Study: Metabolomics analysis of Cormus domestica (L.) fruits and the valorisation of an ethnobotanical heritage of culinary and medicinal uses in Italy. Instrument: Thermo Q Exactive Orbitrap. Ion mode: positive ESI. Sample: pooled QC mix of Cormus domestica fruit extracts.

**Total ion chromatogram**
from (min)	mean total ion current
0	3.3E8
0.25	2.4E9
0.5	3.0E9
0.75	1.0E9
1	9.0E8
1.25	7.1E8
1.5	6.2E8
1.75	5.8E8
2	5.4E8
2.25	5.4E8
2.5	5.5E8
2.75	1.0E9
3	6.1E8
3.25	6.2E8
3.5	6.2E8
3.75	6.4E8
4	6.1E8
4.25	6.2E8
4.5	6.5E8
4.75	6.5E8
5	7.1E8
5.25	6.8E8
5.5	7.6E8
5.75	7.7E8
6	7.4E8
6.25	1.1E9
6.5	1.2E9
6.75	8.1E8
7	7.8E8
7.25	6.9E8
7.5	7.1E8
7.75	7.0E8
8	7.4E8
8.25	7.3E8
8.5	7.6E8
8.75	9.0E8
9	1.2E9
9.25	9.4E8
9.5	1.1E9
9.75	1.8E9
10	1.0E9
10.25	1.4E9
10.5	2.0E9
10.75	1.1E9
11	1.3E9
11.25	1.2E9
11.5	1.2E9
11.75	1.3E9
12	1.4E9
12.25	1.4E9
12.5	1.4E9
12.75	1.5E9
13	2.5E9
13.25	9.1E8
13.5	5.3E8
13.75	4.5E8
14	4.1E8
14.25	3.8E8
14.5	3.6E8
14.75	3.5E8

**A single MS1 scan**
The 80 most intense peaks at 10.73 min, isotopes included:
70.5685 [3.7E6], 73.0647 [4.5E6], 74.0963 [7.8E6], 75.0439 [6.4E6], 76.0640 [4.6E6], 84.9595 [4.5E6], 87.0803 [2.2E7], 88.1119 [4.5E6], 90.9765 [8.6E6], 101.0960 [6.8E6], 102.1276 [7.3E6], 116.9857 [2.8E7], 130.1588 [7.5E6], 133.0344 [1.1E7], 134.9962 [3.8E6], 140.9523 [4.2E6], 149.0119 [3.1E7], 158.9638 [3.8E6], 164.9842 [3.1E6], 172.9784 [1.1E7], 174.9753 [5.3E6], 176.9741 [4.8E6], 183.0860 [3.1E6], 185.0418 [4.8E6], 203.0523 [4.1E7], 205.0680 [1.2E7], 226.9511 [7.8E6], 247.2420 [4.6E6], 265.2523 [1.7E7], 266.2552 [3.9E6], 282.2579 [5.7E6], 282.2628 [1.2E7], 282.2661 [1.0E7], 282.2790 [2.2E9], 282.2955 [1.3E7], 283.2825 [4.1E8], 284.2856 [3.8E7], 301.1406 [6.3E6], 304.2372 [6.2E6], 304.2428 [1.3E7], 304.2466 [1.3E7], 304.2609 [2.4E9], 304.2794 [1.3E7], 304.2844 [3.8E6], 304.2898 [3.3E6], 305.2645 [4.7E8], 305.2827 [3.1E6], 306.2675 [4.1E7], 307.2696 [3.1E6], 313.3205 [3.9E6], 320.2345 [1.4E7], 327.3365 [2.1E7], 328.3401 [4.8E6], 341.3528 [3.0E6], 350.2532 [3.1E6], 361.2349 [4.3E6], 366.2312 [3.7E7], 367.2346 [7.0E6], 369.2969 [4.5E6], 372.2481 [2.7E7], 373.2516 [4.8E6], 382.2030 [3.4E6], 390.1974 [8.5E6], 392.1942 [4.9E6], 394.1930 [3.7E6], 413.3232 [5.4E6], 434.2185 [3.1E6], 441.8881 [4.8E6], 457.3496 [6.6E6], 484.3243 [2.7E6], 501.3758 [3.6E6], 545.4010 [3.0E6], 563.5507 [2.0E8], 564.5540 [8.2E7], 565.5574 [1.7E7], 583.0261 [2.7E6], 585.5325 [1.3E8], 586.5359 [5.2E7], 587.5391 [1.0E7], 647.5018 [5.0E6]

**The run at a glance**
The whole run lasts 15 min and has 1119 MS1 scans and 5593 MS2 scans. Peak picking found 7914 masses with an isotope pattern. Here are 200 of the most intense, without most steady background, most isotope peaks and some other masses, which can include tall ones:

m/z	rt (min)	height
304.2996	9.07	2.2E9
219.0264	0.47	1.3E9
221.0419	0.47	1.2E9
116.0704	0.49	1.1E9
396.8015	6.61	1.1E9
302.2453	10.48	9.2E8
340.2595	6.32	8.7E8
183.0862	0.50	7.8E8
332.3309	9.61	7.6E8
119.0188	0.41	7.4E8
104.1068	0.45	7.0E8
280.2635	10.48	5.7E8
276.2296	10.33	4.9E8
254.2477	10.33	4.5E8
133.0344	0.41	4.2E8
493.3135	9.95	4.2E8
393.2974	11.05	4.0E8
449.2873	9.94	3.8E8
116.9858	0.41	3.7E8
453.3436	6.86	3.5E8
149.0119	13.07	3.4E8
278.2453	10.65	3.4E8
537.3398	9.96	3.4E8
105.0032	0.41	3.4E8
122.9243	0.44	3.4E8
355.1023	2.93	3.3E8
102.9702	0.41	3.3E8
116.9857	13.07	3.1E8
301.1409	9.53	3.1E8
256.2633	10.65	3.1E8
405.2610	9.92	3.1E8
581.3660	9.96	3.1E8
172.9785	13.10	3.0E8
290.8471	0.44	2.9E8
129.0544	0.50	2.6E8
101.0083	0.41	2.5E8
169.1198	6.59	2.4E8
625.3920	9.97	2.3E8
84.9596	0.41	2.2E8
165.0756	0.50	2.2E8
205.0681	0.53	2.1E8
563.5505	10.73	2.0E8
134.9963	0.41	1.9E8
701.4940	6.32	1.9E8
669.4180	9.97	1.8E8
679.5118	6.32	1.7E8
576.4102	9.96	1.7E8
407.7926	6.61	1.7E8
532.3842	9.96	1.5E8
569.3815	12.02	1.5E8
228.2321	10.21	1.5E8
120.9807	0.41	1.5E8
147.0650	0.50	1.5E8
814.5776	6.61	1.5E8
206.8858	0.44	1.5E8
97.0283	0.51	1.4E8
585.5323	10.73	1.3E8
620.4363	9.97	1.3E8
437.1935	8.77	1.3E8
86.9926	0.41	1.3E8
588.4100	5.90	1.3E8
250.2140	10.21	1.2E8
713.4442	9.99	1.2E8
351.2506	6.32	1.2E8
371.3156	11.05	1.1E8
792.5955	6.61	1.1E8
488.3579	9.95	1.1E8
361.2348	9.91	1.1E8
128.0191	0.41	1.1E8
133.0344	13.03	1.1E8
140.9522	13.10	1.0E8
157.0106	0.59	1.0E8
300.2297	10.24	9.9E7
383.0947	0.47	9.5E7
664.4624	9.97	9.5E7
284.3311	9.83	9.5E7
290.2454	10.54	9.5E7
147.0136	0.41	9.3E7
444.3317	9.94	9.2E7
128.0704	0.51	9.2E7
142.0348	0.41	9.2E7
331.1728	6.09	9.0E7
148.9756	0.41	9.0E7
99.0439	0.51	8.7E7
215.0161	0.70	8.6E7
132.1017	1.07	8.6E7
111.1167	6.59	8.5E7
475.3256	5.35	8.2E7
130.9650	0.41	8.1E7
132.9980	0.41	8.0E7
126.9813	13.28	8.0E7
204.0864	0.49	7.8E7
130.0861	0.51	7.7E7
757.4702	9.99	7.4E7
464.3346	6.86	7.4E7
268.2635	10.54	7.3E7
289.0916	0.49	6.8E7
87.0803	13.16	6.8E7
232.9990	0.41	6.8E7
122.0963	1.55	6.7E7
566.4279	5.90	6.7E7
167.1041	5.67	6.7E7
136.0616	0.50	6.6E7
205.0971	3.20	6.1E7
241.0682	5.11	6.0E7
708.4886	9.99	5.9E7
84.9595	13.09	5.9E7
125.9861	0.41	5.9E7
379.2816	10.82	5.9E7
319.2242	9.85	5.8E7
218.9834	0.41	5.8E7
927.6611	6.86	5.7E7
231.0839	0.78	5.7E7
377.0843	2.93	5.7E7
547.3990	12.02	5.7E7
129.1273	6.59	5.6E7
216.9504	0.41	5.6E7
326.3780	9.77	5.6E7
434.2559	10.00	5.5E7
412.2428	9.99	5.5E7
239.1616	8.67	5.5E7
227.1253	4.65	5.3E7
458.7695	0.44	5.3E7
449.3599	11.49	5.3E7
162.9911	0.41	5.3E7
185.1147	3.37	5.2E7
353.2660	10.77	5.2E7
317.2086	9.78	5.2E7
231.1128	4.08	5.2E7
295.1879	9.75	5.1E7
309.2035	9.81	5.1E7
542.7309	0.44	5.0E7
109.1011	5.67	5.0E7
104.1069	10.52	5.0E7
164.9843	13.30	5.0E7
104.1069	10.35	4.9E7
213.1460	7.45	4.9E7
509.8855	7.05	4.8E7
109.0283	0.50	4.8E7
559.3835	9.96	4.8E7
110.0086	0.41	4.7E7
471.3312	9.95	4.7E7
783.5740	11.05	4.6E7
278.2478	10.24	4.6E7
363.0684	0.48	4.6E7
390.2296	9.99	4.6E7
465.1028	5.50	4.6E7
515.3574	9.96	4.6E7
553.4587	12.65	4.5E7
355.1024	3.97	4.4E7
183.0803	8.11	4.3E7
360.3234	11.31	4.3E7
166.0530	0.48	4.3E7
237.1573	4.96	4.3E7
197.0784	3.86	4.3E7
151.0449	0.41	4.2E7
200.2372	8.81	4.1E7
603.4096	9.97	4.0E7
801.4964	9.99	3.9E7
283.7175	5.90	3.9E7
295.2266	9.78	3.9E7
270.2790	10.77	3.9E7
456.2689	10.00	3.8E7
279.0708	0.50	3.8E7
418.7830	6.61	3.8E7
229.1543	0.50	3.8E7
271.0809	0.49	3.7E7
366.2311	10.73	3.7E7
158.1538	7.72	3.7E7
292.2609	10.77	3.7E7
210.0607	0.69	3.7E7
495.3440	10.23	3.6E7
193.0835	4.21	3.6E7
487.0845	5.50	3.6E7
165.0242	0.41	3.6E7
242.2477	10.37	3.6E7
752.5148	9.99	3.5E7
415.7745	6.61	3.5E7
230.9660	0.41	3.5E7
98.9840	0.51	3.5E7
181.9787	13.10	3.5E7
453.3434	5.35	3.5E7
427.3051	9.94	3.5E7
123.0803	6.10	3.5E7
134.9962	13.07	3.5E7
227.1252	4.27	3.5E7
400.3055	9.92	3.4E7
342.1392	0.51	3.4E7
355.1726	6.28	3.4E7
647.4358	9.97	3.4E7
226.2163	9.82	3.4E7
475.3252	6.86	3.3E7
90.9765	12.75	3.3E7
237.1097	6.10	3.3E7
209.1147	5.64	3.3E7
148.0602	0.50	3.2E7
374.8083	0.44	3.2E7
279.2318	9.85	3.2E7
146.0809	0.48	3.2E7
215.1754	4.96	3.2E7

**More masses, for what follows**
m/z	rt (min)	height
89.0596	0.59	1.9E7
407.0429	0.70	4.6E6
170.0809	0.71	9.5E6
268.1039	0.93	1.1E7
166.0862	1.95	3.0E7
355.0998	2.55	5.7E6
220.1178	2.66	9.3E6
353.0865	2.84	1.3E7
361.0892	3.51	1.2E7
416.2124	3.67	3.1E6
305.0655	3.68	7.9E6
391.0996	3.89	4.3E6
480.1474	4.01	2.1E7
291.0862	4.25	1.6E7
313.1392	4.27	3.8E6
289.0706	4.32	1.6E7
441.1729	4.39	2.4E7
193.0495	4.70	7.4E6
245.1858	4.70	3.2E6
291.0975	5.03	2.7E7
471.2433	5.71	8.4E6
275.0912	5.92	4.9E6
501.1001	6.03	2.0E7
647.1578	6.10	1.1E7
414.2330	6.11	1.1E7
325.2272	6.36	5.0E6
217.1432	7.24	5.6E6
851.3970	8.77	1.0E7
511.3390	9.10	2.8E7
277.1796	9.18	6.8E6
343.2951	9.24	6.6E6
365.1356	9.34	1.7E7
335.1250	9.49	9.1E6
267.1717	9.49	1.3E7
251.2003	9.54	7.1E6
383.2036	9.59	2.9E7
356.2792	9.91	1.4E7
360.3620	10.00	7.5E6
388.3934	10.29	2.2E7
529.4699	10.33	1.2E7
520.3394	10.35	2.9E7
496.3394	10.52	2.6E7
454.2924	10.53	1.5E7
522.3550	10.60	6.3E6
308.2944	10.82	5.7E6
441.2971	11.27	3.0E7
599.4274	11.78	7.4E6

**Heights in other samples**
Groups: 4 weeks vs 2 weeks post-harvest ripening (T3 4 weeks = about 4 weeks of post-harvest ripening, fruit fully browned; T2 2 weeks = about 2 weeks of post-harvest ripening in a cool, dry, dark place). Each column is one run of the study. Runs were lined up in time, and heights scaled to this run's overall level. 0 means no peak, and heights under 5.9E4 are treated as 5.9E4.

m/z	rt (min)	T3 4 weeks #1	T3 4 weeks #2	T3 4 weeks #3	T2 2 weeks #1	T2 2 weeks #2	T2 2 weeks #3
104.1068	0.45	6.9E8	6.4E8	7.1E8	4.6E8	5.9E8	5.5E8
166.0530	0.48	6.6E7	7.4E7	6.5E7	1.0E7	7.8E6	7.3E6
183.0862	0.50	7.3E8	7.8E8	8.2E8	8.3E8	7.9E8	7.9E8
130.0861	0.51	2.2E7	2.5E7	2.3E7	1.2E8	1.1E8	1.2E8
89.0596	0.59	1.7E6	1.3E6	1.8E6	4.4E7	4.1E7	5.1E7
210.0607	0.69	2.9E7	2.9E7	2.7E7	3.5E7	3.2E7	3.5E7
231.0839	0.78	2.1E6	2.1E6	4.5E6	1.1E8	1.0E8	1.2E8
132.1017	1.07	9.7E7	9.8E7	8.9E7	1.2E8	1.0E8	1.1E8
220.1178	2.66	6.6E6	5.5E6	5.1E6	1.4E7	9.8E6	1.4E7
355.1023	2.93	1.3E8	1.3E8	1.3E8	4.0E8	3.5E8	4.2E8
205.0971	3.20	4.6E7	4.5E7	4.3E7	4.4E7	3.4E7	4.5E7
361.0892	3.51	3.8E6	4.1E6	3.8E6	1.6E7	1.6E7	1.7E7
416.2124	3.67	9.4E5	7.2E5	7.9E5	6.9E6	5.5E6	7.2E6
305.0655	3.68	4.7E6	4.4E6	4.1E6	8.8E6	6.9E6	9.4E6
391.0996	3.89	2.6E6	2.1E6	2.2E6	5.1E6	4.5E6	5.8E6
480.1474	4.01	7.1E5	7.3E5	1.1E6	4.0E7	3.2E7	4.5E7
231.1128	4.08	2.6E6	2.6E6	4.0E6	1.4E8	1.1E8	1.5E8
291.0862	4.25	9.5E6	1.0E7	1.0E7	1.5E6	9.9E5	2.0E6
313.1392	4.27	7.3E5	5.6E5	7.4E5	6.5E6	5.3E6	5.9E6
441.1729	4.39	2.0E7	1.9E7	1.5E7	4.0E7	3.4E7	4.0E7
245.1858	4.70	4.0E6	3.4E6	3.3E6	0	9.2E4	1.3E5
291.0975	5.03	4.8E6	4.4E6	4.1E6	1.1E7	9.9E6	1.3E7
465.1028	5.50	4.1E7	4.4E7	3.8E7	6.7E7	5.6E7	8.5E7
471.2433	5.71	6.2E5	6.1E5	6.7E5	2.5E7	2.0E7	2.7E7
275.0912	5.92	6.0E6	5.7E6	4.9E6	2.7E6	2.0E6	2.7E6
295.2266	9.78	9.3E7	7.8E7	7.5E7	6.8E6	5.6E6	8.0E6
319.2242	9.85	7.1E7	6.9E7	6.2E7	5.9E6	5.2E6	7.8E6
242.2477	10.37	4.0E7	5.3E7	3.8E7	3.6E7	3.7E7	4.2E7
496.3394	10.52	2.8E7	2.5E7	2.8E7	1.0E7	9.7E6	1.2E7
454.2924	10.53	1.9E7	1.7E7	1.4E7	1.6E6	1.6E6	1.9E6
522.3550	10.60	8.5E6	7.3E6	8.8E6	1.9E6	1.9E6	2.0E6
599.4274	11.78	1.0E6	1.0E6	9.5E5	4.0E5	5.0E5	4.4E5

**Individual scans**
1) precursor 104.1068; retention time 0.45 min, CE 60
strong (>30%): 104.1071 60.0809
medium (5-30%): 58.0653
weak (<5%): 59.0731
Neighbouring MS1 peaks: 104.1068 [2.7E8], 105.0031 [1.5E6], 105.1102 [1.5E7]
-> Precursor loses C2H6O to 58.0653. Tentatively Choline, C[N+](C)(C)CCO or a related isomer (C5H14NO, [M]+). Class: Organonitrogen compounds.
Chance of each structure for C5H14NO [M]+:
Choline, C[N+](C)(C)CCO, p=47%
something else, p=53%

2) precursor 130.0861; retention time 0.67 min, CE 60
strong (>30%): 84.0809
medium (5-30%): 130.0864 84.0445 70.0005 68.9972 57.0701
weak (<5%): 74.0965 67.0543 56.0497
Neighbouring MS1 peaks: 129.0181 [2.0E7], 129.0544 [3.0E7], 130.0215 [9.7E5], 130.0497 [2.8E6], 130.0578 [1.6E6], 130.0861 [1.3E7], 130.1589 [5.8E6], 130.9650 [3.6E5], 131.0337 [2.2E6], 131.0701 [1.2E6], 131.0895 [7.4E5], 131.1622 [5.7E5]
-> [M+H]+, C6H11NO2, O=C(O)C1CCCCN1, Pipecolic acid [level 2]

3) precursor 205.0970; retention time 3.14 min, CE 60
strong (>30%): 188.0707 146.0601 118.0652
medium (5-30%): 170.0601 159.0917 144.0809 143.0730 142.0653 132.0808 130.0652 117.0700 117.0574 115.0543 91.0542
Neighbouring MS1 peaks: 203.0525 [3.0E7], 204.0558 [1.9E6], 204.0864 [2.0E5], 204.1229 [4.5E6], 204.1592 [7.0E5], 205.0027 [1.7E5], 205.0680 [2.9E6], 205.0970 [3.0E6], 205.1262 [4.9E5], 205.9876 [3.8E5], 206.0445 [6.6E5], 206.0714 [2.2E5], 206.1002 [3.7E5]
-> Losses: H3N (ammonia) to 188.0707. Tryptophan, C11H12N2O2, [M+H]+, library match (level 2). SMILES NC(Cc1c[nH]c2ccccc12)C(=O)O

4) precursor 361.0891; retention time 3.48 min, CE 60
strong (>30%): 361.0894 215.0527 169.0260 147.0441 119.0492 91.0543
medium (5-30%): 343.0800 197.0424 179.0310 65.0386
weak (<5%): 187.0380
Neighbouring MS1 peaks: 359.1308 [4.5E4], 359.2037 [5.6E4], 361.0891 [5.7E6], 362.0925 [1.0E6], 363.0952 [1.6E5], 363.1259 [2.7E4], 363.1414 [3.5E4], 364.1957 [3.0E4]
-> Fragment formulas: 147.0441 C9H7O2+, 119.0492 C8H7O+, 91.0543 C7H7+. Level 3: C16H18O8 | [M+Na]+ | 1,3,4-trihydroxy-5-[(E)-3-(4-hydroxyphenyl)prop-2-enoyl]oxycyclohexane-1-carboxylic acid or isomer | O=C(C=Cc1ccc(O)cc1)OC1CC(O)(C(=O)O)CC(O)C1O

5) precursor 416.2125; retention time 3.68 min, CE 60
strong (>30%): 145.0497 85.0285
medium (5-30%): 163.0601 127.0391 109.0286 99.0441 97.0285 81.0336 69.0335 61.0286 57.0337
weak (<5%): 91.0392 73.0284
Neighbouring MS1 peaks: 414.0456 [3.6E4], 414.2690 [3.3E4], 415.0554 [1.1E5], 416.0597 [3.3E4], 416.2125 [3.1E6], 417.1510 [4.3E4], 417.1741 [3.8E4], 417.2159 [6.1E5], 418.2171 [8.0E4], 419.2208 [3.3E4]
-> Peaks explained: 145.0497 C6H9O4+, 97.0285 C5H5O2+, 85.0285 C4H5O2+, 69.0335 C4H5O+. Tentatively CCCCOC1OC(CO)C(OC2OC(CO)C(O)C(O)C2O)C(O)C1O or a related isomer (C16H30O11, [M+NH4]+).
Chance of each structure for C16H30O11 [M+NH4]+:
CCCCOC1OC(CO)C(OC2OC(CO)C(O)C(O)C2O)C(O)C1O, p=34%
something else, p=66%

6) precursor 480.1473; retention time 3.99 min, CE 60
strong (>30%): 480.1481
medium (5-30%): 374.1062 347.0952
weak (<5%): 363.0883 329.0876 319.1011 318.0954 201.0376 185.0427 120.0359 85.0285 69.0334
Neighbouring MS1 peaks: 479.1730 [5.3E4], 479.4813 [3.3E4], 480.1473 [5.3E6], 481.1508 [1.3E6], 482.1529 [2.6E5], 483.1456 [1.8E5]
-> C20H27NO11, seen as [M+Na]+. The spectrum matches amygdalin, N#CC(OC1OC(COC2OC(CO)C(O)C(O)C2O)C(O)C(O)C1O)c1ccccc1 (MSI level 2). Stereochemistry is not determined.

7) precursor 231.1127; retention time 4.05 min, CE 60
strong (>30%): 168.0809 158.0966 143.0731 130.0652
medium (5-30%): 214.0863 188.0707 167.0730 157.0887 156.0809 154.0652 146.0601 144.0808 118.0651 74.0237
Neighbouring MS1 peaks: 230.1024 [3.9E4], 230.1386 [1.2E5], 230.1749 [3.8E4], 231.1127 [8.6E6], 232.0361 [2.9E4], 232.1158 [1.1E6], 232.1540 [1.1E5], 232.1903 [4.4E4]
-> [M+H]+ of Tetrahydroharman-3-carboxylic acid (C13H14N2O2); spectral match. O=C(O)C1Cc2c([nH]c3ccccc23)C(C)N1

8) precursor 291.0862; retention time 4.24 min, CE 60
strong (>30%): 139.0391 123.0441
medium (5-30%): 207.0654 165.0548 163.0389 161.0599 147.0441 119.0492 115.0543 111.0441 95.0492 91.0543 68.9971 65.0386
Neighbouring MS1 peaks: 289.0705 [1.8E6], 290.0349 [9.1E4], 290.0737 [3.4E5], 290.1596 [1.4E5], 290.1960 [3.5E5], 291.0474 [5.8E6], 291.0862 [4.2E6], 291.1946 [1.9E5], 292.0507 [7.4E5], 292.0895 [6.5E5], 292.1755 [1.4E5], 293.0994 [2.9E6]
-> Fragments: 147.0441 C9H7O2+, 139.0391 C7H7O3+, 123.0441 C7H7O2+. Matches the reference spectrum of epicatechin. Formula C15H14O6, ion [M+H]+, structure Oc1cc(O)cc2c1CC(O)C(c1ccc(O)c(O)c1)O2. The isomer 3`,4,4`,5,7-Pentahydroxyflavan (Oc1cc(O)c2c(c1)OC(c1ccc(O)c(O)c1)CC2O) fits about as well.

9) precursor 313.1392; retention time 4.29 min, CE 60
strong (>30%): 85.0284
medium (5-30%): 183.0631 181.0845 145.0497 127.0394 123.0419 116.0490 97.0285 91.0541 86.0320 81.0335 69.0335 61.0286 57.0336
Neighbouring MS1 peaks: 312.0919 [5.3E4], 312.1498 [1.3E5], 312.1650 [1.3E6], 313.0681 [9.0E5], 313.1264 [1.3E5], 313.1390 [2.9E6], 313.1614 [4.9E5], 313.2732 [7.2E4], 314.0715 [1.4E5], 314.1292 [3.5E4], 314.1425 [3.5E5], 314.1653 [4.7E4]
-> Tentatively Prulaurasin, N#CC(OC1OC(CO)C(O)C(O)C1O)c1ccccc1 or a related isomer (C14H17NO6, [M+NH4]+).

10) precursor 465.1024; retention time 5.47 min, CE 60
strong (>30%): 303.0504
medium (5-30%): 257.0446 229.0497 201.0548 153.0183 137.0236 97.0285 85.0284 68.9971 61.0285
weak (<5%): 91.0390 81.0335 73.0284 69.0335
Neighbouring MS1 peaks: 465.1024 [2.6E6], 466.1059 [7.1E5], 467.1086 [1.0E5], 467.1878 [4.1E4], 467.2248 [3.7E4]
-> The precursor loses C6H10O5 (an anhydrohexose) to 303.0504. Characteristic ions: 153.0183 flavonoid A-ring RDA ion (1,3A+). [M+H]+ of Hyperoside (C21H20O12); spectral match. O=c1c(OC2OC(CO)C(O)C(O)C2O)c(-c2ccc(O)c(O)c2)oc2cc(O)cc(O)c12 A positional isomer or stereoisomer could give the same spectrum.

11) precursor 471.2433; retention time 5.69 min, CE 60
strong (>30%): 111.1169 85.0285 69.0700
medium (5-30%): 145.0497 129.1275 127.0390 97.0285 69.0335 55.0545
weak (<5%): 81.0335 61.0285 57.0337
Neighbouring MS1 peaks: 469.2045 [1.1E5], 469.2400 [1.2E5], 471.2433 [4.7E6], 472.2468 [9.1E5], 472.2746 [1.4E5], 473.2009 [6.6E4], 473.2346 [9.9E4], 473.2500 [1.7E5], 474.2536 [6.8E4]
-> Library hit: CC(C)CCC(O)CCOC1OC(CO)C(O)C(O)C1OC1OC(CO)C(O)C(O)C1O; C20H38O12; [M+H]+. Regioisomers cannot be ruled out by MS2.

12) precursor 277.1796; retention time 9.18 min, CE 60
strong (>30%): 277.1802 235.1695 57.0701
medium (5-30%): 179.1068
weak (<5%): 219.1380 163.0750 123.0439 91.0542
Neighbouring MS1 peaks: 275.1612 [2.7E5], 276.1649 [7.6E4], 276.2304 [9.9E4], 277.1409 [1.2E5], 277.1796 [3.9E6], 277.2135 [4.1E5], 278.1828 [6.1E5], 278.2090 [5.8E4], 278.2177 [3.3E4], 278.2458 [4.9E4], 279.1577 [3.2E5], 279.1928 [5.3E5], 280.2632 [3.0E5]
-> Precursor loses C2H2O to 235.1695. Fragments: 235.1695 C15H23O2+, 219.1380 C14H19O2+, 179.1068 C11H15O2+, 57.0701 C4H9+. Tentatively (2,6-ditert-butyl-4-formylphenyl) acetate, CC(=O)Oc1c(C(C)(C)C)cc(C=O)cc1C(C)(C)C or a related isomer (C17H24O3, [M+H]+).
Chance of each structure for C17H24O3 [M+H]+:
(2,6-ditert-butyl-4-formylphenyl) acetate, CC(=O)Oc1c(C(C)(C)C)cc(C=O)cc1C(C)(C)C, p=38%
(2,4-ditert-butyl-6-formylphenyl) acetate, CC(=O)Oc1c(C=O)cc(C(C)(C)C)cc1C(C)(C)C, p=5%
(3,6-ditert-butyl-2-formylphenyl) acetate, CC(=O)Oc1c(C(C)(C)C)ccc(C(C)(C)C)c1C=O, p=3%
CC(=O)OC=C1C=C(C(C)(C)C)C(=O)C(C(C)(C)C)=C1, p=3%
something else, p=51%

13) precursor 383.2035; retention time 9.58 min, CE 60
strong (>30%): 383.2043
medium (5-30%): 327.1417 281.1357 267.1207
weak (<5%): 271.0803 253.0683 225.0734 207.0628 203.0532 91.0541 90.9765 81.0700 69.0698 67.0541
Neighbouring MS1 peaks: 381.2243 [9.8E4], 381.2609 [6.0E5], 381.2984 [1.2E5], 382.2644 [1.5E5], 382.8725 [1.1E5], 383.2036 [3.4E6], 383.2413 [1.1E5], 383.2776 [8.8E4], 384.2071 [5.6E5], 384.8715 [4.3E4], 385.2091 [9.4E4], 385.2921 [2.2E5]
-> Precursor loses C4H8 to 327.1417. Likely Tributyl citrate, CCCCOC(=O)CC(O)(CC(=O)OCCCC)C(=O)OCCCC (C18H32O7, [M+Na]+).
Chance of each structure for C18H32O7 [M+Na]+:
Tributyl citrate, CCCCOC(=O)CC(O)(CC(=O)OCCCC)C(=O)OCCCC, p=87%
tris(2-methylpropyl) 2-hydroxypropane-1,2,3-tricarboxylate, CC(C)COC(=O)CC(O)(CC(=O)OCC(C)C)C(=O)OCC(C)C, p=6%
something else, p=7%

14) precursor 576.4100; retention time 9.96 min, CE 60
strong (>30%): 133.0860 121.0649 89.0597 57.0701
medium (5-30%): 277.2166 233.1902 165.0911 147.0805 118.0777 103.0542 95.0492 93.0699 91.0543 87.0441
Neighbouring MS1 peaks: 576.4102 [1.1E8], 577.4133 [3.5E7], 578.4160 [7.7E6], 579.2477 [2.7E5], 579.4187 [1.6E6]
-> [M+NH4]+ of C30H54O9; best candidate, uncertain: Anapoe-X-114, CC(C)(C)CC(C)(C)c1ccc(OCCOCCOCCOCCOCCOCCOCCOCCO)cc1.
Chance of each structure for C30H54O9 [M+NH4]+:
Anapoe-X-114, CC(C)(C)CC(C)(C)c1ccc(OCCOCCOCCOCCOCCOCCOCCOCCO)cc1, p=50%
CCCCCCCCc1ccc(OCCOCCOCCOCCOCCOCCOCCOCCO)cc1, p=11%
something else, p=39%

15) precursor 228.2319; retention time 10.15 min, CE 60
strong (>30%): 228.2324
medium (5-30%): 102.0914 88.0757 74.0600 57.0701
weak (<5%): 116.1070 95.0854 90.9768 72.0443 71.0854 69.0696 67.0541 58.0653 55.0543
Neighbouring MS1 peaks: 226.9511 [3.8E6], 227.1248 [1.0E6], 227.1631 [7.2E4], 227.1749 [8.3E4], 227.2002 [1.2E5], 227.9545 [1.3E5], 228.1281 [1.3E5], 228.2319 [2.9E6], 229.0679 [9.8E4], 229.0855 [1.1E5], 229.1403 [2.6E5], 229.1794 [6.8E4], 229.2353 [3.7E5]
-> Peaks explained: 88.0757 C4H10NO+, 57.0701 C4H9+. [M+H]+ of C14H29NO; probably Tetradecanamide, CCCCCCCCCCCCCC(N)=O or a near isomer.

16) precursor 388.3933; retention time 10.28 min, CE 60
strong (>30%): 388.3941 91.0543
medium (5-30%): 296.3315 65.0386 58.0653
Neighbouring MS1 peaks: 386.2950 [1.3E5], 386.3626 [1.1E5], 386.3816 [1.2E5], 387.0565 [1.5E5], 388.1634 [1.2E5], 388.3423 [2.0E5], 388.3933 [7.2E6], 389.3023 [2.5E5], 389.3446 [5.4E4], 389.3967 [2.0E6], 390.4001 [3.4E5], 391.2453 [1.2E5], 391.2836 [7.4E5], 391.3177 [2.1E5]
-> [M]+ of C27H50N; probably N-Benzyldimethylstearyl ammonium, CCCCCCCCCCCCCCCCCC[N+](C)(C)Cc1ccccc1 or a near isomer.

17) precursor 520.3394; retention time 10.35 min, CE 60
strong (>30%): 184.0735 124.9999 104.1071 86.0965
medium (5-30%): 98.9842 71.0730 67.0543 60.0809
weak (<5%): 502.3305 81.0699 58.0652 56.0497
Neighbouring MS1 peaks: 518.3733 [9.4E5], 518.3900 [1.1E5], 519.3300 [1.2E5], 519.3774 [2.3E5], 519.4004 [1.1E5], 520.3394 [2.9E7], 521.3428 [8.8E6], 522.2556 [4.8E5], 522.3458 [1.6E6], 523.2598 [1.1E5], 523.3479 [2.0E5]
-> Fragments are those of a lysophosphatidylcholine. Mass fits LPC 18:2, C26H50NO7P, as [M+H]+.

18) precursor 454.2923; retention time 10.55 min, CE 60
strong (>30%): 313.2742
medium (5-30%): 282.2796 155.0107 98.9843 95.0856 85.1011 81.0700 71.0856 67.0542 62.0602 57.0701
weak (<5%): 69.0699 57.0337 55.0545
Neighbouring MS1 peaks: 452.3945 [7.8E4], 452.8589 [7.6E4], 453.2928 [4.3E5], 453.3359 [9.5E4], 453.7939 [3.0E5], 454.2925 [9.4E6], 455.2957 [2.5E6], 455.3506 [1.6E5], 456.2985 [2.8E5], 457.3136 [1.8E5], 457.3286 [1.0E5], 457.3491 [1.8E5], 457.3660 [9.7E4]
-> Assigned ions: 313.2742 C19H37O3+, 98.9843 H4O4P+, 62.0602 C2H8NO+, 57.0701 C4H9+. [M+H]+ of LPE 16:0, C21H44NO7P (rule-based lipid annotation).

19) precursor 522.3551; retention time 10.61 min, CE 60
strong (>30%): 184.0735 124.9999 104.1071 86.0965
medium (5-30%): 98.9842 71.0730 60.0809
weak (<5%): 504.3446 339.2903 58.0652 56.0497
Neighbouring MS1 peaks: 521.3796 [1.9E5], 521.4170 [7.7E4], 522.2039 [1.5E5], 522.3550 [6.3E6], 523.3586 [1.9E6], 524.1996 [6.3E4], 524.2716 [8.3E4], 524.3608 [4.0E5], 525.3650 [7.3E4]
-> Assigned product ions: 184.0735 C5H15NO4P+, 124.9999 C2H6O4P+, 104.1071 C5H14NO+, 86.0965 C5H12N+. lysophosphatidylcholine; LPC 18:1; C26H52NO7P; [M+H]+.

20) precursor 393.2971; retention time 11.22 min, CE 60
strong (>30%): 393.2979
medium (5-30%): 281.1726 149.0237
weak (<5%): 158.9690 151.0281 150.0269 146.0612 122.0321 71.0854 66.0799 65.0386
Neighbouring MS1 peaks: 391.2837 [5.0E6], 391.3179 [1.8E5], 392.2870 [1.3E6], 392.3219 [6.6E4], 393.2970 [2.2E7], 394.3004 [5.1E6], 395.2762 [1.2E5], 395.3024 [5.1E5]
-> Likely Di(2-ethylhexyl) adipate, CCCCC(CC)COC(=O)CCCCC(=O)OCC(CC)CCCC (C22H42O4, [M+Na]+).

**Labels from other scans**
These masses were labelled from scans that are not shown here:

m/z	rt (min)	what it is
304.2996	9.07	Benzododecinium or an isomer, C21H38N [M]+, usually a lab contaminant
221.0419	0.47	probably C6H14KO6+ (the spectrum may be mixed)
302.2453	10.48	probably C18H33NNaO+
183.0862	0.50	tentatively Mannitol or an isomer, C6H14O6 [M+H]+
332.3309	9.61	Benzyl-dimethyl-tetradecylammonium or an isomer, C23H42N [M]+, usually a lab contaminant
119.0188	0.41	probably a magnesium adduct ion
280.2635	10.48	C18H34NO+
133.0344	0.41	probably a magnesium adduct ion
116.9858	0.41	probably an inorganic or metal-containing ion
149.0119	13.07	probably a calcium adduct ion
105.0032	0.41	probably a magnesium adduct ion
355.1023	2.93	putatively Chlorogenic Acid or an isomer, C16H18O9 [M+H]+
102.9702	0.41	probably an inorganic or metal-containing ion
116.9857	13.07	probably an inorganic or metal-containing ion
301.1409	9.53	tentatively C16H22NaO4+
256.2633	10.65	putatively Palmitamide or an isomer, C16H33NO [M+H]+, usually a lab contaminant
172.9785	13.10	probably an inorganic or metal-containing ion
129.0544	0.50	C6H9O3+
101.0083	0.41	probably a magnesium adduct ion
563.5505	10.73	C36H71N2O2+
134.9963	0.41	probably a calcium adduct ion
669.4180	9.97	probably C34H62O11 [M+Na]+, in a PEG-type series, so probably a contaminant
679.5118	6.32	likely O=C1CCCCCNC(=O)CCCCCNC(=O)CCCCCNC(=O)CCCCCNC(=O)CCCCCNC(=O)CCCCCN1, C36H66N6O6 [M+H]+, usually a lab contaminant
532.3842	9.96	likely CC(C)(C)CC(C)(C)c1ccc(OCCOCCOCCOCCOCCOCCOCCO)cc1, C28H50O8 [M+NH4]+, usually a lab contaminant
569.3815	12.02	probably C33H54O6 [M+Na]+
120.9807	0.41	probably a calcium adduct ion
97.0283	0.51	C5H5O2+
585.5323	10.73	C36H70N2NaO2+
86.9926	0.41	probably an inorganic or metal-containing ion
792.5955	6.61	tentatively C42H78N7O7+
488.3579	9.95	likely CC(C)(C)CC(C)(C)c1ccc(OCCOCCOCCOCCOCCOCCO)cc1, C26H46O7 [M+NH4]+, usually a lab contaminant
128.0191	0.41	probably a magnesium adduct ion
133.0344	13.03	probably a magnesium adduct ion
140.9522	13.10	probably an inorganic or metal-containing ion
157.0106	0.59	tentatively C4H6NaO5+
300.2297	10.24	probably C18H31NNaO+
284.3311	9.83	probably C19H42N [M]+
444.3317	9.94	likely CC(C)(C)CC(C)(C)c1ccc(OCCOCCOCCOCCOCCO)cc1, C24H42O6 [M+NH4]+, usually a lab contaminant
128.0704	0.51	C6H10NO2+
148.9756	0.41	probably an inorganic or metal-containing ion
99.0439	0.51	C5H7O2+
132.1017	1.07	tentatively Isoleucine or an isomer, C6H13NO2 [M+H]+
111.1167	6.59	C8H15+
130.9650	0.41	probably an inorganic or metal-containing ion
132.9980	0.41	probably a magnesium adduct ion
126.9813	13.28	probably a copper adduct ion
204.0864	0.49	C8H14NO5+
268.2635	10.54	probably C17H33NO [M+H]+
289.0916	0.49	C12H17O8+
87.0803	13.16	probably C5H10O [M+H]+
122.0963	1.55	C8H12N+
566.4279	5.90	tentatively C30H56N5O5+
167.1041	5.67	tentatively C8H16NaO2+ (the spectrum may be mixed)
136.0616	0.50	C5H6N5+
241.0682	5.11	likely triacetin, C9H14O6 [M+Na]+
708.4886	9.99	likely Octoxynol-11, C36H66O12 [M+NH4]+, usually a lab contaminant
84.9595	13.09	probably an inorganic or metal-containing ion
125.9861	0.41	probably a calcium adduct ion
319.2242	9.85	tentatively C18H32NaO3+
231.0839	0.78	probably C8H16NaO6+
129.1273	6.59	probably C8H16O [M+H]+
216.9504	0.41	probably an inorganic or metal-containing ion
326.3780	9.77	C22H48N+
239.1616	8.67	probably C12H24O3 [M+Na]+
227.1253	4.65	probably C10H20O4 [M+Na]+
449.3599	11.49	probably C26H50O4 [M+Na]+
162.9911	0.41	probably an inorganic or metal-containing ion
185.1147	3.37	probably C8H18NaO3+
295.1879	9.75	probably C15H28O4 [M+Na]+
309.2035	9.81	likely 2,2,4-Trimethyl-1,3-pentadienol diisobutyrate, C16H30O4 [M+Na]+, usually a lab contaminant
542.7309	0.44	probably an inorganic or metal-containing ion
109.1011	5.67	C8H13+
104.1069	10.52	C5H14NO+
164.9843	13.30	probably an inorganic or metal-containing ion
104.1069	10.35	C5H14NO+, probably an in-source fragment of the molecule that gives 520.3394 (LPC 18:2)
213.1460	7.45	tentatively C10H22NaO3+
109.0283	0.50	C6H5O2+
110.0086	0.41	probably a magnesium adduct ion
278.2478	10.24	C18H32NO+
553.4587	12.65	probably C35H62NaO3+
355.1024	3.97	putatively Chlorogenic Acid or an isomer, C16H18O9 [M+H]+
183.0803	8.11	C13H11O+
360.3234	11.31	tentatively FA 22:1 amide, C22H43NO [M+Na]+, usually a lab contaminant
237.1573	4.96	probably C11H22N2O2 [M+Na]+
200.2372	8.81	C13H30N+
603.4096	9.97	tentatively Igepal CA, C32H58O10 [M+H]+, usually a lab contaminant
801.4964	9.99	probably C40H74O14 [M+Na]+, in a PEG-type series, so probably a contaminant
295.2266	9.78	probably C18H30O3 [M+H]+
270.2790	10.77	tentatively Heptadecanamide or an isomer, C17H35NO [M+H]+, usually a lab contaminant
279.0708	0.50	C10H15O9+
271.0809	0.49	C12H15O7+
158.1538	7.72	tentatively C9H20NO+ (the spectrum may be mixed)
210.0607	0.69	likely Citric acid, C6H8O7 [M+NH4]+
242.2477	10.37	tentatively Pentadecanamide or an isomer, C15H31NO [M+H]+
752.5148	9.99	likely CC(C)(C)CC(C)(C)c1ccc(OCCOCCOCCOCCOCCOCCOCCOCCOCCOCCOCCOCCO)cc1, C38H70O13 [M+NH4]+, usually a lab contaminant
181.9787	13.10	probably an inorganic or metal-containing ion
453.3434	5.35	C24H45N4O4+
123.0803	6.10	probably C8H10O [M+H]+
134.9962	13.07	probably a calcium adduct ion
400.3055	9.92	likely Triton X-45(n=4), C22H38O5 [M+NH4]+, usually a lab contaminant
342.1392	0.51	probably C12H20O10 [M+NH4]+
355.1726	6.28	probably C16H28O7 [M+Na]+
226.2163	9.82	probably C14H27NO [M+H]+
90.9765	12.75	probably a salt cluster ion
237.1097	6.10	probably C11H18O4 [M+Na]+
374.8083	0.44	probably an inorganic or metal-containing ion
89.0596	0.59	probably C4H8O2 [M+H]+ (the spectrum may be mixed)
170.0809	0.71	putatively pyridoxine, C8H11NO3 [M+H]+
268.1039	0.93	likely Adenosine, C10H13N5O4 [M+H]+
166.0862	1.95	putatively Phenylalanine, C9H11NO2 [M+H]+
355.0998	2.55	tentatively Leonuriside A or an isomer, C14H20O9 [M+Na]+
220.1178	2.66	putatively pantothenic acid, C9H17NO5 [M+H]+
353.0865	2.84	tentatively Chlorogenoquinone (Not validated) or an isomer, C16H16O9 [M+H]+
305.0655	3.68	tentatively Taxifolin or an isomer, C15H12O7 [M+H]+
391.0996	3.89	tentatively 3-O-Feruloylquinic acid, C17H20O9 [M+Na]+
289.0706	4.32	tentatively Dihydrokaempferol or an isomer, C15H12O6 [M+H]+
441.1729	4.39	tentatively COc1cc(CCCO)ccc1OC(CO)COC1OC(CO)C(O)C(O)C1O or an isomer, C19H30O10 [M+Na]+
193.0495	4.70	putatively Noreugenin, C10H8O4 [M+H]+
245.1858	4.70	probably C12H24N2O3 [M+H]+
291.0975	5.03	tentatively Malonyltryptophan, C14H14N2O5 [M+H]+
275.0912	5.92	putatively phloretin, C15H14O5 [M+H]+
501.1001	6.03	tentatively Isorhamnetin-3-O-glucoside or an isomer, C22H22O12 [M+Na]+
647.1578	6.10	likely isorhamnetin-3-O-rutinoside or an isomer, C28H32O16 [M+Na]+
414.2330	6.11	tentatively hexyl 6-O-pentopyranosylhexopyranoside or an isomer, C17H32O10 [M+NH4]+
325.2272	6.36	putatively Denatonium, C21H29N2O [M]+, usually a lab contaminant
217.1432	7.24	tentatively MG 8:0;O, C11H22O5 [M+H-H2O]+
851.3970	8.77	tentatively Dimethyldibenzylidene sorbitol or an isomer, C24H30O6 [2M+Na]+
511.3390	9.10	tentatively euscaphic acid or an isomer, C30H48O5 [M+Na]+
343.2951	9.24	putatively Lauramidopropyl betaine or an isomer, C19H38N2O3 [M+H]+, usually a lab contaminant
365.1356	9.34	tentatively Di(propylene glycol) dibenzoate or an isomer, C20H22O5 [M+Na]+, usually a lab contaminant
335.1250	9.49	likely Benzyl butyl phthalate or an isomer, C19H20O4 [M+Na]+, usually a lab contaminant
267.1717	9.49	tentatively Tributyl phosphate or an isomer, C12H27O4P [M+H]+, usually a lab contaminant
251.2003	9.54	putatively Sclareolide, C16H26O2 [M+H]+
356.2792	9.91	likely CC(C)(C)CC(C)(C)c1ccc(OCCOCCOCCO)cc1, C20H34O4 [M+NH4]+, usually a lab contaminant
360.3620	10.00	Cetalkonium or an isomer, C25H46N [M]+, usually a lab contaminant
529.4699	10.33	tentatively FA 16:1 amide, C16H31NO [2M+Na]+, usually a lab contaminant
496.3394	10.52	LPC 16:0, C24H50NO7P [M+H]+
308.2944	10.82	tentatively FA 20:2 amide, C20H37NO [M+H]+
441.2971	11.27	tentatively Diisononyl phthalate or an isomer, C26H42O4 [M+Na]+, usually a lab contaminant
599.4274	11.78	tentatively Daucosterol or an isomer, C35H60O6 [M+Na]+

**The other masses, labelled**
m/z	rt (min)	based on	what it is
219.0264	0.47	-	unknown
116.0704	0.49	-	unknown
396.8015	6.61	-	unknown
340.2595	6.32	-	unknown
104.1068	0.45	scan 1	tentatively Choline or an isomer, C5H14NO [M]+
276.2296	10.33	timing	probably [M+Na]+ of the molecule that gives 529.4699 (tentatively FA 16:1 amide), usually a lab contaminant
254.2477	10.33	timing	probably [M+H]+ of the molecule that gives 529.4699 (tentatively FA 16:1 amide), usually a lab contaminant
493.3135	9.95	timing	probably [M+Na]+ of the molecule that gives 488.3579 (C26H46O7), usually a lab contaminant
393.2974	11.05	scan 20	likely Di(2-ethylhexyl) adipate, C22H42O4 [M+Na]+, usually a lab contaminant
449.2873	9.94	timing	probably [M+Na]+ of the molecule that gives 444.3317 (likely CC(C)(C)CC(C)(C)c1ccc(OCCOCCOCCOCCOCCO)cc1), usually a lab contaminant
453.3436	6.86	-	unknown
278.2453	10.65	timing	probably [M+Na]+ of the molecule that gives 256.2633 (putatively Palmitamide or an isomer), usually a lab contaminant
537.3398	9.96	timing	probably [M+Na]+ of the molecule that gives 532.3842 (C28H50O8), usually a lab contaminant
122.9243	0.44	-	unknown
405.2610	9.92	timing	probably [M+Na]+ of the molecule that gives 400.3055 (likely Triton X-45(n=4)), usually a lab contaminant
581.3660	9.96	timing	probably [M+Na]+ of the molecule that gives 576.4102 (tentatively Anapoe-X-114), usually a lab contaminant
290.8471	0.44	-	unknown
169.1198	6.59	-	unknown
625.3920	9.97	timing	probably [M+Na]+ of the molecule that gives 603.4096 (tentatively Igepal CA), usually a lab contaminant
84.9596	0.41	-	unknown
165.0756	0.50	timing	probably [M+H-H2O]+ of the molecule that gives 183.0862 (tentatively Mannitol or an isomer)
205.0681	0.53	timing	probably [M+Na]+ of the molecule that gives 183.0862 (tentatively Mannitol or an isomer)
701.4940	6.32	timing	probably [M+Na]+ of the molecule that gives 679.5118 (C36H66N6O6), usually a lab contaminant
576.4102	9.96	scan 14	tentatively Anapoe-X-114, C30H54O9 [M+NH4]+, usually a lab contaminant
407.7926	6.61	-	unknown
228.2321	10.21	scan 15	likely Tetradecanamide or an isomer, C14H29NO [M+H]+, usually a lab contaminant
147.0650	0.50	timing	probably [M+H-2H2O]+ of the molecule that gives 183.0862 (tentatively Mannitol or an isomer)
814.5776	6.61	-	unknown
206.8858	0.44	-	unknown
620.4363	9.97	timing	probably [M+NH4]+ of the molecule that gives 603.4096 (tentatively Igepal CA), usually a lab contaminant
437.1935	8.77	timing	probably [M+Na]+ of the molecule that gives 851.3970 (tentatively Dimethyldibenzylidene sorbitol or an isomer)
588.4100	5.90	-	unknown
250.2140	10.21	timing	probably [M+Na]+ of the molecule that gives 228.2321 (likely Tetradecanamide or an isomer), usually a lab contaminant
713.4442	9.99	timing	probably [M+Na]+ of the molecule that gives 708.4886 (likely Octoxynol-11), usually a lab contaminant
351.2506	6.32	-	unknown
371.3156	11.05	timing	probably [M+H]+ of the molecule that gives 393.2974 (likely Di(2-ethylhexyl) adipate), usually a lab contaminant
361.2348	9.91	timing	probably [M+Na]+ of the molecule that gives 356.2792 (likely CC(C)(C)CC(C)(C)c1ccc(OCCOCCOCCO)cc1), usually a lab contaminant
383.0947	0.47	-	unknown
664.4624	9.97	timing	probably [M+NH4]+ of the molecule that gives 669.4180 (C34H62O11), in a PEG-type series, so probably a contaminant
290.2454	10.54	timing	probably [M+Na]+ of the molecule that gives 268.2635 (C17H33NO)
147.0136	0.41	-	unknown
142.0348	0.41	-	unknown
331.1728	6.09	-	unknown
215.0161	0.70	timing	probably [M+Na]+ of the molecule that gives 210.0607 (likely Citric acid)
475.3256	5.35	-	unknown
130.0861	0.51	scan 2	putatively Pipecolic acid, C6H11NO2 [M+H]+
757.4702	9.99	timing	probably [M+Na]+ of the molecule that gives 752.5148 (C38H70O13), usually a lab contaminant
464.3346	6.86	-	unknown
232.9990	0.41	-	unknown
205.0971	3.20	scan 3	putatively Tryptophan, C11H12N2O2 [M+H]+
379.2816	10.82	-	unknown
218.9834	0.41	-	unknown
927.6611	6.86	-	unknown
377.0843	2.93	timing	probably [M+Na]+ of the molecule that gives 355.1023 (putatively Chlorogenic Acid or an isomer)
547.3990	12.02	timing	probably [M+H]+ of the molecule that gives 569.3815 (C33H54O6)
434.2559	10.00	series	likely an ethoxylated polymer, in a series 44.026 Da apart in neutral mass
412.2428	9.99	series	likely an ethoxylated polymer, in a series 44.026 Da apart in neutral mass
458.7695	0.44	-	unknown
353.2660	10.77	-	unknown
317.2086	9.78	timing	probably [M+Na]+ of the molecule that gives 295.2266 (C18H30O3)
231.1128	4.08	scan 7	putatively Tetrahydroharman-3-carboxylic acid, C13H14N2O2 [M+H]+
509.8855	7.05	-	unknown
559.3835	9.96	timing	probably [M+H]+ of the molecule that gives 576.4102 (tentatively Anapoe-X-114), usually a lab contaminant
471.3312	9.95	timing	probably [M+H]+ of the molecule that gives 488.3579 (C26H46O7), usually a lab contaminant
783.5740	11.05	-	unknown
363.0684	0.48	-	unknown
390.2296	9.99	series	likely an ethoxylated polymer, in a series 44.026 Da apart in neutral mass
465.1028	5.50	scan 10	putatively Hyperoside or an isomer, C21H20O12 [M+H]+
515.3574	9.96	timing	probably [M+H]+ of the molecule that gives 532.3842 (C28H50O8), usually a lab contaminant
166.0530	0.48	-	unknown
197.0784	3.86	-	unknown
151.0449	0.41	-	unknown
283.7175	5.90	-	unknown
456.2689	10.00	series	likely an ethoxylated polymer, in a series 44.026 Da apart in neutral mass
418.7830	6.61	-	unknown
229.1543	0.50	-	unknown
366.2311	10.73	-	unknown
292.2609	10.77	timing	probably [M+Na]+ of the molecule that gives 270.2790 (tentatively Heptadecanamide or an isomer), usually a lab contaminant
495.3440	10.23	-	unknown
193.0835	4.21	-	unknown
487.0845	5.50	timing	probably [M+Na]+ of the molecule that gives 465.1028 (putatively Hyperoside or an isomer)
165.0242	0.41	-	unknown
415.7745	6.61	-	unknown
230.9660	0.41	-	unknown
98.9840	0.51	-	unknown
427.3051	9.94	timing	probably [M+H]+ of the molecule that gives 444.3317 (likely CC(C)(C)CC(C)(C)c1ccc(OCCOCCOCCOCCOCCO)cc1), usually a lab contaminant
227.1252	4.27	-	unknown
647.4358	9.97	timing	probably [M+H]+ of the molecule that gives 669.4180 (C34H62O11), in a PEG-type series, so probably a contaminant
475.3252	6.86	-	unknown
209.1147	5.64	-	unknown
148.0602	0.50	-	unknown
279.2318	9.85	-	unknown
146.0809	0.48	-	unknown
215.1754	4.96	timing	probably [M+H]+ of the molecule that gives 237.1573 (C11H22N2O2)
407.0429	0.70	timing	probably [2M+Na]+ of the molecule that gives 210.0607 (likely Citric acid)
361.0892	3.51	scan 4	tentatively 1,3,4-trihydroxy-5-[(E)-3-(4-hydroxyphenyl)prop-2-enoyl]oxycyclohexane-1-carboxylic acid or an isomer, C16H18O8 [M+Na]+
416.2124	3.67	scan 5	tentatively CCCCOC1OC(CO)C(OC2OC(CO)C(O)C(O)C2O)C(O)C1O or an isomer, C16H30O11 [M+NH4]+
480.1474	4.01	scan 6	putatively amygdalin or an isomer, C20H27NO11 [M+Na]+
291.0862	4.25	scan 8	putatively epicatechin or an isomer, C15H14O6 [M+H]+
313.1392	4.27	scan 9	tentatively Prulaurasin or an isomer, C14H17NO6 [M+NH4]+
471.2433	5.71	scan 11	putatively CC(C)CCC(O)CCOC1OC(CO)C(O)C(O)C1OC1OC(CO)C(O)C(O)C1O or an isomer, C20H38O12 [M+H]+
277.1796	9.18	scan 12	tentatively (2,6-ditert-butyl-4-formylphenyl) acetate or an isomer, C17H24O3 [M+H]+, usually a lab contaminant
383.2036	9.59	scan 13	likely Tributyl citrate, C18H32O7 [M+Na]+, usually a lab contaminant
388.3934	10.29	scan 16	likely N-Benzyldimethylstearyl ammonium or an isomer, C27H50N [M]+, usually a lab contaminant
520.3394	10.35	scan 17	LPC 18:2, C26H50NO7P [M+H]+
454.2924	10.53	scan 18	LPE 16:0, C21H44NO7P [M+H]+
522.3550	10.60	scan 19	LPC 18:1, C26H52NO7P [M+H]+

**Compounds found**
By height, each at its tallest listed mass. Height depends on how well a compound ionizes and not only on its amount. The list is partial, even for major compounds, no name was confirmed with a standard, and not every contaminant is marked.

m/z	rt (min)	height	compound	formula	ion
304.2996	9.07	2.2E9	Benzododecinium or an isomer, usually a lab contaminant	C21H38N	[M]+
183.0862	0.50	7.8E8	tentatively Mannitol or an isomer	C6H14O6	[M+H]+
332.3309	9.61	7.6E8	Benzyl-dimethyl-tetradecylammonium or an isomer, usually a lab contaminant	C23H42N	[M]+
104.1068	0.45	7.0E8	tentatively Choline or an isomer	C5H14NO	[M]+
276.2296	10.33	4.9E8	tentatively FA 16:1 amide, usually a lab contaminant	C16H31NO	probably [M+Na]+
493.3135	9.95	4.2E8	likely CC(C)(C)CC(C)(C)c1ccc(OCCOCCOCCOCCOCCOCCO)cc1, usually a lab contaminant	C26H46O7	probably [M+Na]+
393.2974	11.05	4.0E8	likely Di(2-ethylhexyl) adipate, usually a lab contaminant	C22H42O4	[M+Na]+
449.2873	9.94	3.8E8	likely CC(C)(C)CC(C)(C)c1ccc(OCCOCCOCCOCCOCCO)cc1, usually a lab contaminant	C24H42O6	probably [M+Na]+
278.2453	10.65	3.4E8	putatively Palmitamide or an isomer, usually a lab contaminant	C16H33NO	probably [M+Na]+
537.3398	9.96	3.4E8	likely CC(C)(C)CC(C)(C)c1ccc(OCCOCCOCCOCCOCCOCCOCCO)cc1, usually a lab contaminant	C28H50O8	probably [M+Na]+
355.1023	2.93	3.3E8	putatively Chlorogenic Acid or an isomer	C16H18O9	[M+H]+
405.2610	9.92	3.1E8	likely Triton X-45(n=4), usually a lab contaminant	C22H38O5	probably [M+Na]+
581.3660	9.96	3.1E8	tentatively Anapoe-X-114, usually a lab contaminant	C30H54O9	probably [M+Na]+
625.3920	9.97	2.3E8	tentatively Igepal CA, usually a lab contaminant	C32H58O10	probably [M+Na]+
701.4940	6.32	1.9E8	likely O=C1CCCCCNC(=O)CCCCCNC(=O)CCCCCNC(=O)CCCCCNC(=O)CCCCCNC(=O)CCCCCN1, usually a lab contaminant	C36H66N6O6	probably [M+Na]+
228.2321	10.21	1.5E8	likely Tetradecanamide or an isomer, usually a lab contaminant	C14H29NO	[M+H]+
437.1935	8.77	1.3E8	tentatively Dimethyldibenzylidene sorbitol or an isomer	C24H30O6	probably [M+Na]+
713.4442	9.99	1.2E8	likely Octoxynol-11, usually a lab contaminant	C36H66O12	probably [M+Na]+
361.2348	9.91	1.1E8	likely CC(C)(C)CC(C)(C)c1ccc(OCCOCCOCCO)cc1, usually a lab contaminant	C20H34O4	probably [M+Na]+
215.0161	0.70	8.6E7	likely Citric acid	C6H8O7	probably [M+Na]+
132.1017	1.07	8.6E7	tentatively Isoleucine or an isomer	C6H13NO2	[M+H]+
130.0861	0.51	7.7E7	putatively Pipecolic acid	C6H11NO2	[M+H]+
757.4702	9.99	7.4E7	likely CC(C)(C)CC(C)(C)c1ccc(OCCOCCOCCOCCOCCOCCOCCOCCOCCOCCOCCOCCO)cc1, usually a lab contaminant	C38H70O13	probably [M+Na]+
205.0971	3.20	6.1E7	putatively Tryptophan	C11H12N2O2	[M+H]+
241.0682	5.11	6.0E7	likely triacetin	C9H14O6	[M+Na]+
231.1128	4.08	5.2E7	putatively Tetrahydroharman-3-carboxylic acid	C13H14N2O2	[M+H]+
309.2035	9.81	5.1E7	likely 2,2,4-Trimethyl-1,3-pentadienol diisobutyrate, usually a lab contaminant	C16H30O4	[M+Na]+
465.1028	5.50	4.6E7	putatively Hyperoside or an isomer	C21H20O12	[M+H]+
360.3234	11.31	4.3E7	tentatively FA 22:1 amide, usually a lab contaminant	C22H43NO	[M+Na]+
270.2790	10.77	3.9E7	tentatively Heptadecanamide or an isomer, usually a lab contaminant	C17H35NO	[M+H]+
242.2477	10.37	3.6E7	tentatively Pentadecanamide or an isomer	C15H31NO	[M+H]+
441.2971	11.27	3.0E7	tentatively Diisononyl phthalate or an isomer, usually a lab contaminant	C26H42O4	[M+Na]+
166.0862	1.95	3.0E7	putatively Phenylalanine	C9H11NO2	[M+H]+
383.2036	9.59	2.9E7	likely Tributyl citrate, usually a lab contaminant	C18H32O7	[M+Na]+
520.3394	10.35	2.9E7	LPC 18:2	C26H50NO7P	[M+H]+
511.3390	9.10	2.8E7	tentatively euscaphic acid or an isomer	C30H48O5	[M+Na]+
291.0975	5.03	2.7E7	tentatively Malonyltryptophan	C14H14N2O5	[M+H]+
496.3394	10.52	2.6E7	LPC 16:0	C24H50NO7P	[M+H]+
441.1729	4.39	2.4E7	tentatively COc1cc(CCCO)ccc1OC(CO)COC1OC(CO)C(O)C(O)C1O or an isomer	C19H30O10	[M+Na]+
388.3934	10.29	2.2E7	likely N-Benzyldimethylstearyl ammonium or an isomer, usually a lab contaminant	C27H50N	[M]+
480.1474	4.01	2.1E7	putatively amygdalin or an isomer	C20H27NO11	[M+Na]+
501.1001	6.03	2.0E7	tentatively Isorhamnetin-3-O-glucoside or an isomer	C22H22O12	[M+Na]+
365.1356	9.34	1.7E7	tentatively Di(propylene glycol) dibenzoate or an isomer, usually a lab contaminant	C20H22O5	[M+Na]+
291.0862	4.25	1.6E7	putatively epicatechin or an isomer	C15H14O6	[M+H]+
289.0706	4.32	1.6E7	tentatively Dihydrokaempferol or an isomer	C15H12O6	[M+H]+
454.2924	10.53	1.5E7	LPE 16:0	C21H44NO7P	[M+H]+
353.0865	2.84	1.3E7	tentatively Chlorogenoquinone (Not validated) or an isomer	C16H16O9	[M+H]+
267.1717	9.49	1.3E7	tentatively Tributyl phosphate or an isomer, usually a lab contaminant	C12H27O4P	[M+H]+
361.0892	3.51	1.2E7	tentatively 1,3,4-trihydroxy-5-[(E)-3-(4-hydroxyphenyl)prop-2-enoyl]oxycyclohexane-1-carboxylic acid or an isomer	C16H18O8	[M+Na]+
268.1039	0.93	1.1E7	likely Adenosine	C10H13N5O4	[M+H]+
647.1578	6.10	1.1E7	likely isorhamnetin-3-O-rutinoside or an isomer	C28H32O16	[M+Na]+
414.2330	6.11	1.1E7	tentatively hexyl 6-O-pentopyranosylhexopyranoside or an isomer	C17H32O10	[M+NH4]+
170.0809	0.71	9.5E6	putatively pyridoxine	C8H11NO3	[M+H]+
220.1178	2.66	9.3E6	putatively pantothenic acid	C9H17NO5	[M+H]+
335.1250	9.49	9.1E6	likely Benzyl butyl phthalate or an isomer, usually a lab contaminant	C19H20O4	[M+Na]+
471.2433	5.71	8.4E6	putatively CC(C)CCC(O)CCOC1OC(CO)C(O)C(O)C1OC1OC(CO)C(O)C(O)C1O or an isomer	C20H38O12	[M+H]+
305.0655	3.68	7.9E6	tentatively Taxifolin or an isomer	C15H12O7	[M+H]+
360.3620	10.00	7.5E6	Cetalkonium or an isomer, usually a lab contaminant	C25H46N	[M]+
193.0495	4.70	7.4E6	putatively Noreugenin	C10H8O4	[M+H]+
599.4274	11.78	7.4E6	tentatively Daucosterol or an isomer	C35H60O6	[M+Na]+
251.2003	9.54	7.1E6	putatively Sclareolide	C16H26O2	[M+H]+
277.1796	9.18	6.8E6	tentatively (2,6-ditert-butyl-4-formylphenyl) acetate or an isomer, usually a lab contaminant	C17H24O3	[M+H]+
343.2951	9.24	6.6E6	putatively Lauramidopropyl betaine or an isomer, usually a lab contaminant	C19H38N2O3	[M+H]+
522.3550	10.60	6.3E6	LPC 18:1	C26H52NO7P	[M+H]+
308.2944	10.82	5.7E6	tentatively FA 20:2 amide	C20H37NO	[M+H]+
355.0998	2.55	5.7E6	tentatively Leonuriside A or an isomer	C14H20O9	[M+Na]+
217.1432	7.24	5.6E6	tentatively MG 8:0;O	C11H22O5	[M+H-H2O]+
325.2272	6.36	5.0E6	putatively Denatonium, usually a lab contaminant	C21H29N2O	[M]+
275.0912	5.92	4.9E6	putatively phloretin	C15H14O5	[M+H]+

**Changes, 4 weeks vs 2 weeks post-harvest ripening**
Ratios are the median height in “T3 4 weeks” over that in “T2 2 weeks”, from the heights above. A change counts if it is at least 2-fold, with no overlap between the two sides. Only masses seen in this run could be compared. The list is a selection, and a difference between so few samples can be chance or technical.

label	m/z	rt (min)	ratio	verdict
probably C12H24N2O3 [M+H]+	245.1858	4.70	37	more in T3 4 weeks
tentatively C18H32NaO3+	319.2242	9.85	12	more in T3 4 weeks
probably C18H30O3 [M+H]+	295.2266	9.78	11	more in T3 4 weeks
LPE 16:0, C21H44NO7P [M+H]+	454.2924	10.53	11	more in T3 4 weeks
unknown	166.0530	0.48	8.5	more in T3 4 weeks
putatively epicatechin or an isomer, C15H14O6 [M+H]+	291.0862	4.25	6.7	more in T3 4 weeks
LPC 18:1, C26H52NO7P [M+H]+	522.3550	10.60	4.5	more in T3 4 weeks
LPC 16:0, C24H50NO7P [M+H]+	496.3394	10.52	2.8	more in T3 4 weeks
tentatively Daucosterol or an isomer, C35H60O6 [M+Na]+	599.4274	11.78	2.3	more in T3 4 weeks
putatively phloretin, C15H14O5 [M+H]+	275.0912	5.92	2.1	more in T3 4 weeks
tentatively Choline or an isomer, C5H14NO [M]+	104.1068	0.45	1.3	not clearly different
tentatively Pentadecanamide or an isomer, C15H31NO [M+H]+	242.2477	10.37	1.1	not clearly different
putatively Tryptophan, C11H12N2O2 [M+H]+	205.0971	3.20	1	not clearly different
tentatively Mannitol or an isomer, C6H14O6 [M+H]+	183.0862	0.50	0.99	not clearly different
tentatively Isoleucine or an isomer, C6H13NO2 [M+H]+	132.1017	1.07	0.88	not clearly different
likely Citric acid, C6H8O7 [M+NH4]+	210.0607	0.69	0.83	not clearly different
putatively Hyperoside or an isomer, C21H20O12 [M+H]+	465.1028	5.50	0.61	not clearly different
tentatively Taxifolin or an isomer, C15H12O7 [M+H]+	305.0655	3.68	0.5	less in T3 4 weeks
tentatively COc1cc(CCCO)ccc1OC(CO)COC1OC(CO)C(O)C(O)C1O or an isomer, C19H30O10 [M+Na]+	441.1729	4.39	0.47	less in T3 4 weeks
tentatively 3-O-Feruloylquinic acid, C17H20O9 [M+Na]+	391.0996	3.89	0.43	less in T3 4 weeks
tentatively Malonyltryptophan, C14H14N2O5 [M+H]+	291.0975	5.03	0.4	less in T3 4 weeks
putatively pantothenic acid, C9H17NO5 [M+H]+	220.1178	2.66	0.39	less in T3 4 weeks
putatively Chlorogenic Acid or an isomer, C16H18O9 [M+H]+	355.1023	2.93	0.33	less in T3 4 weeks
tentatively 1,3,4-trihydroxy-5-[(E)-3-(4-hydroxyphenyl)prop-2-enoyl]oxycyclohexane-1-carboxylic acid or an isomer, C16H18O8 [M+Na]+	361.0892	3.51	0.24	less in T3 4 weeks
putatively Pipecolic acid, C6H11NO2 [M+H]+	130.0861	0.51	0.19	less in T3 4 weeks
tentatively Prulaurasin or an isomer, C14H17NO6 [M+NH4]+	313.1392	4.27	0.12	less in T3 4 weeks
tentatively CCCCOC1OC(CO)C(OC2OC(CO)C(O)C(O)C2O)C(O)C1O or an isomer, C16H30O11 [M+NH4]+	416.2124	3.67	0.11	less in T3 4 weeks
probably C4H8O2 [M+H]+ (the spectrum may be mixed)	89.0596	0.59	0.039	less in T3 4 weeks
putatively CC(C)CCC(O)CCOC1OC(CO)C(O)C(O)C1OC1OC(CO)C(O)C(O)C1O or an isomer, C20H38O12 [M+H]+	471.2433	5.71	0.025	less in T3 4 weeks
probably C8H16NaO6+	231.0839	0.78	0.019	less in T3 4 weeks
putatively Tetrahydroharman-3-carboxylic acid, C13H14N2O2 [M+H]+	231.1128	4.08	0.019	less in T3 4 weeks
putatively amygdalin or an isomer, C20H27NO11 [M+Na]+	480.1474	4.01	0.018	less in T3 4 weeks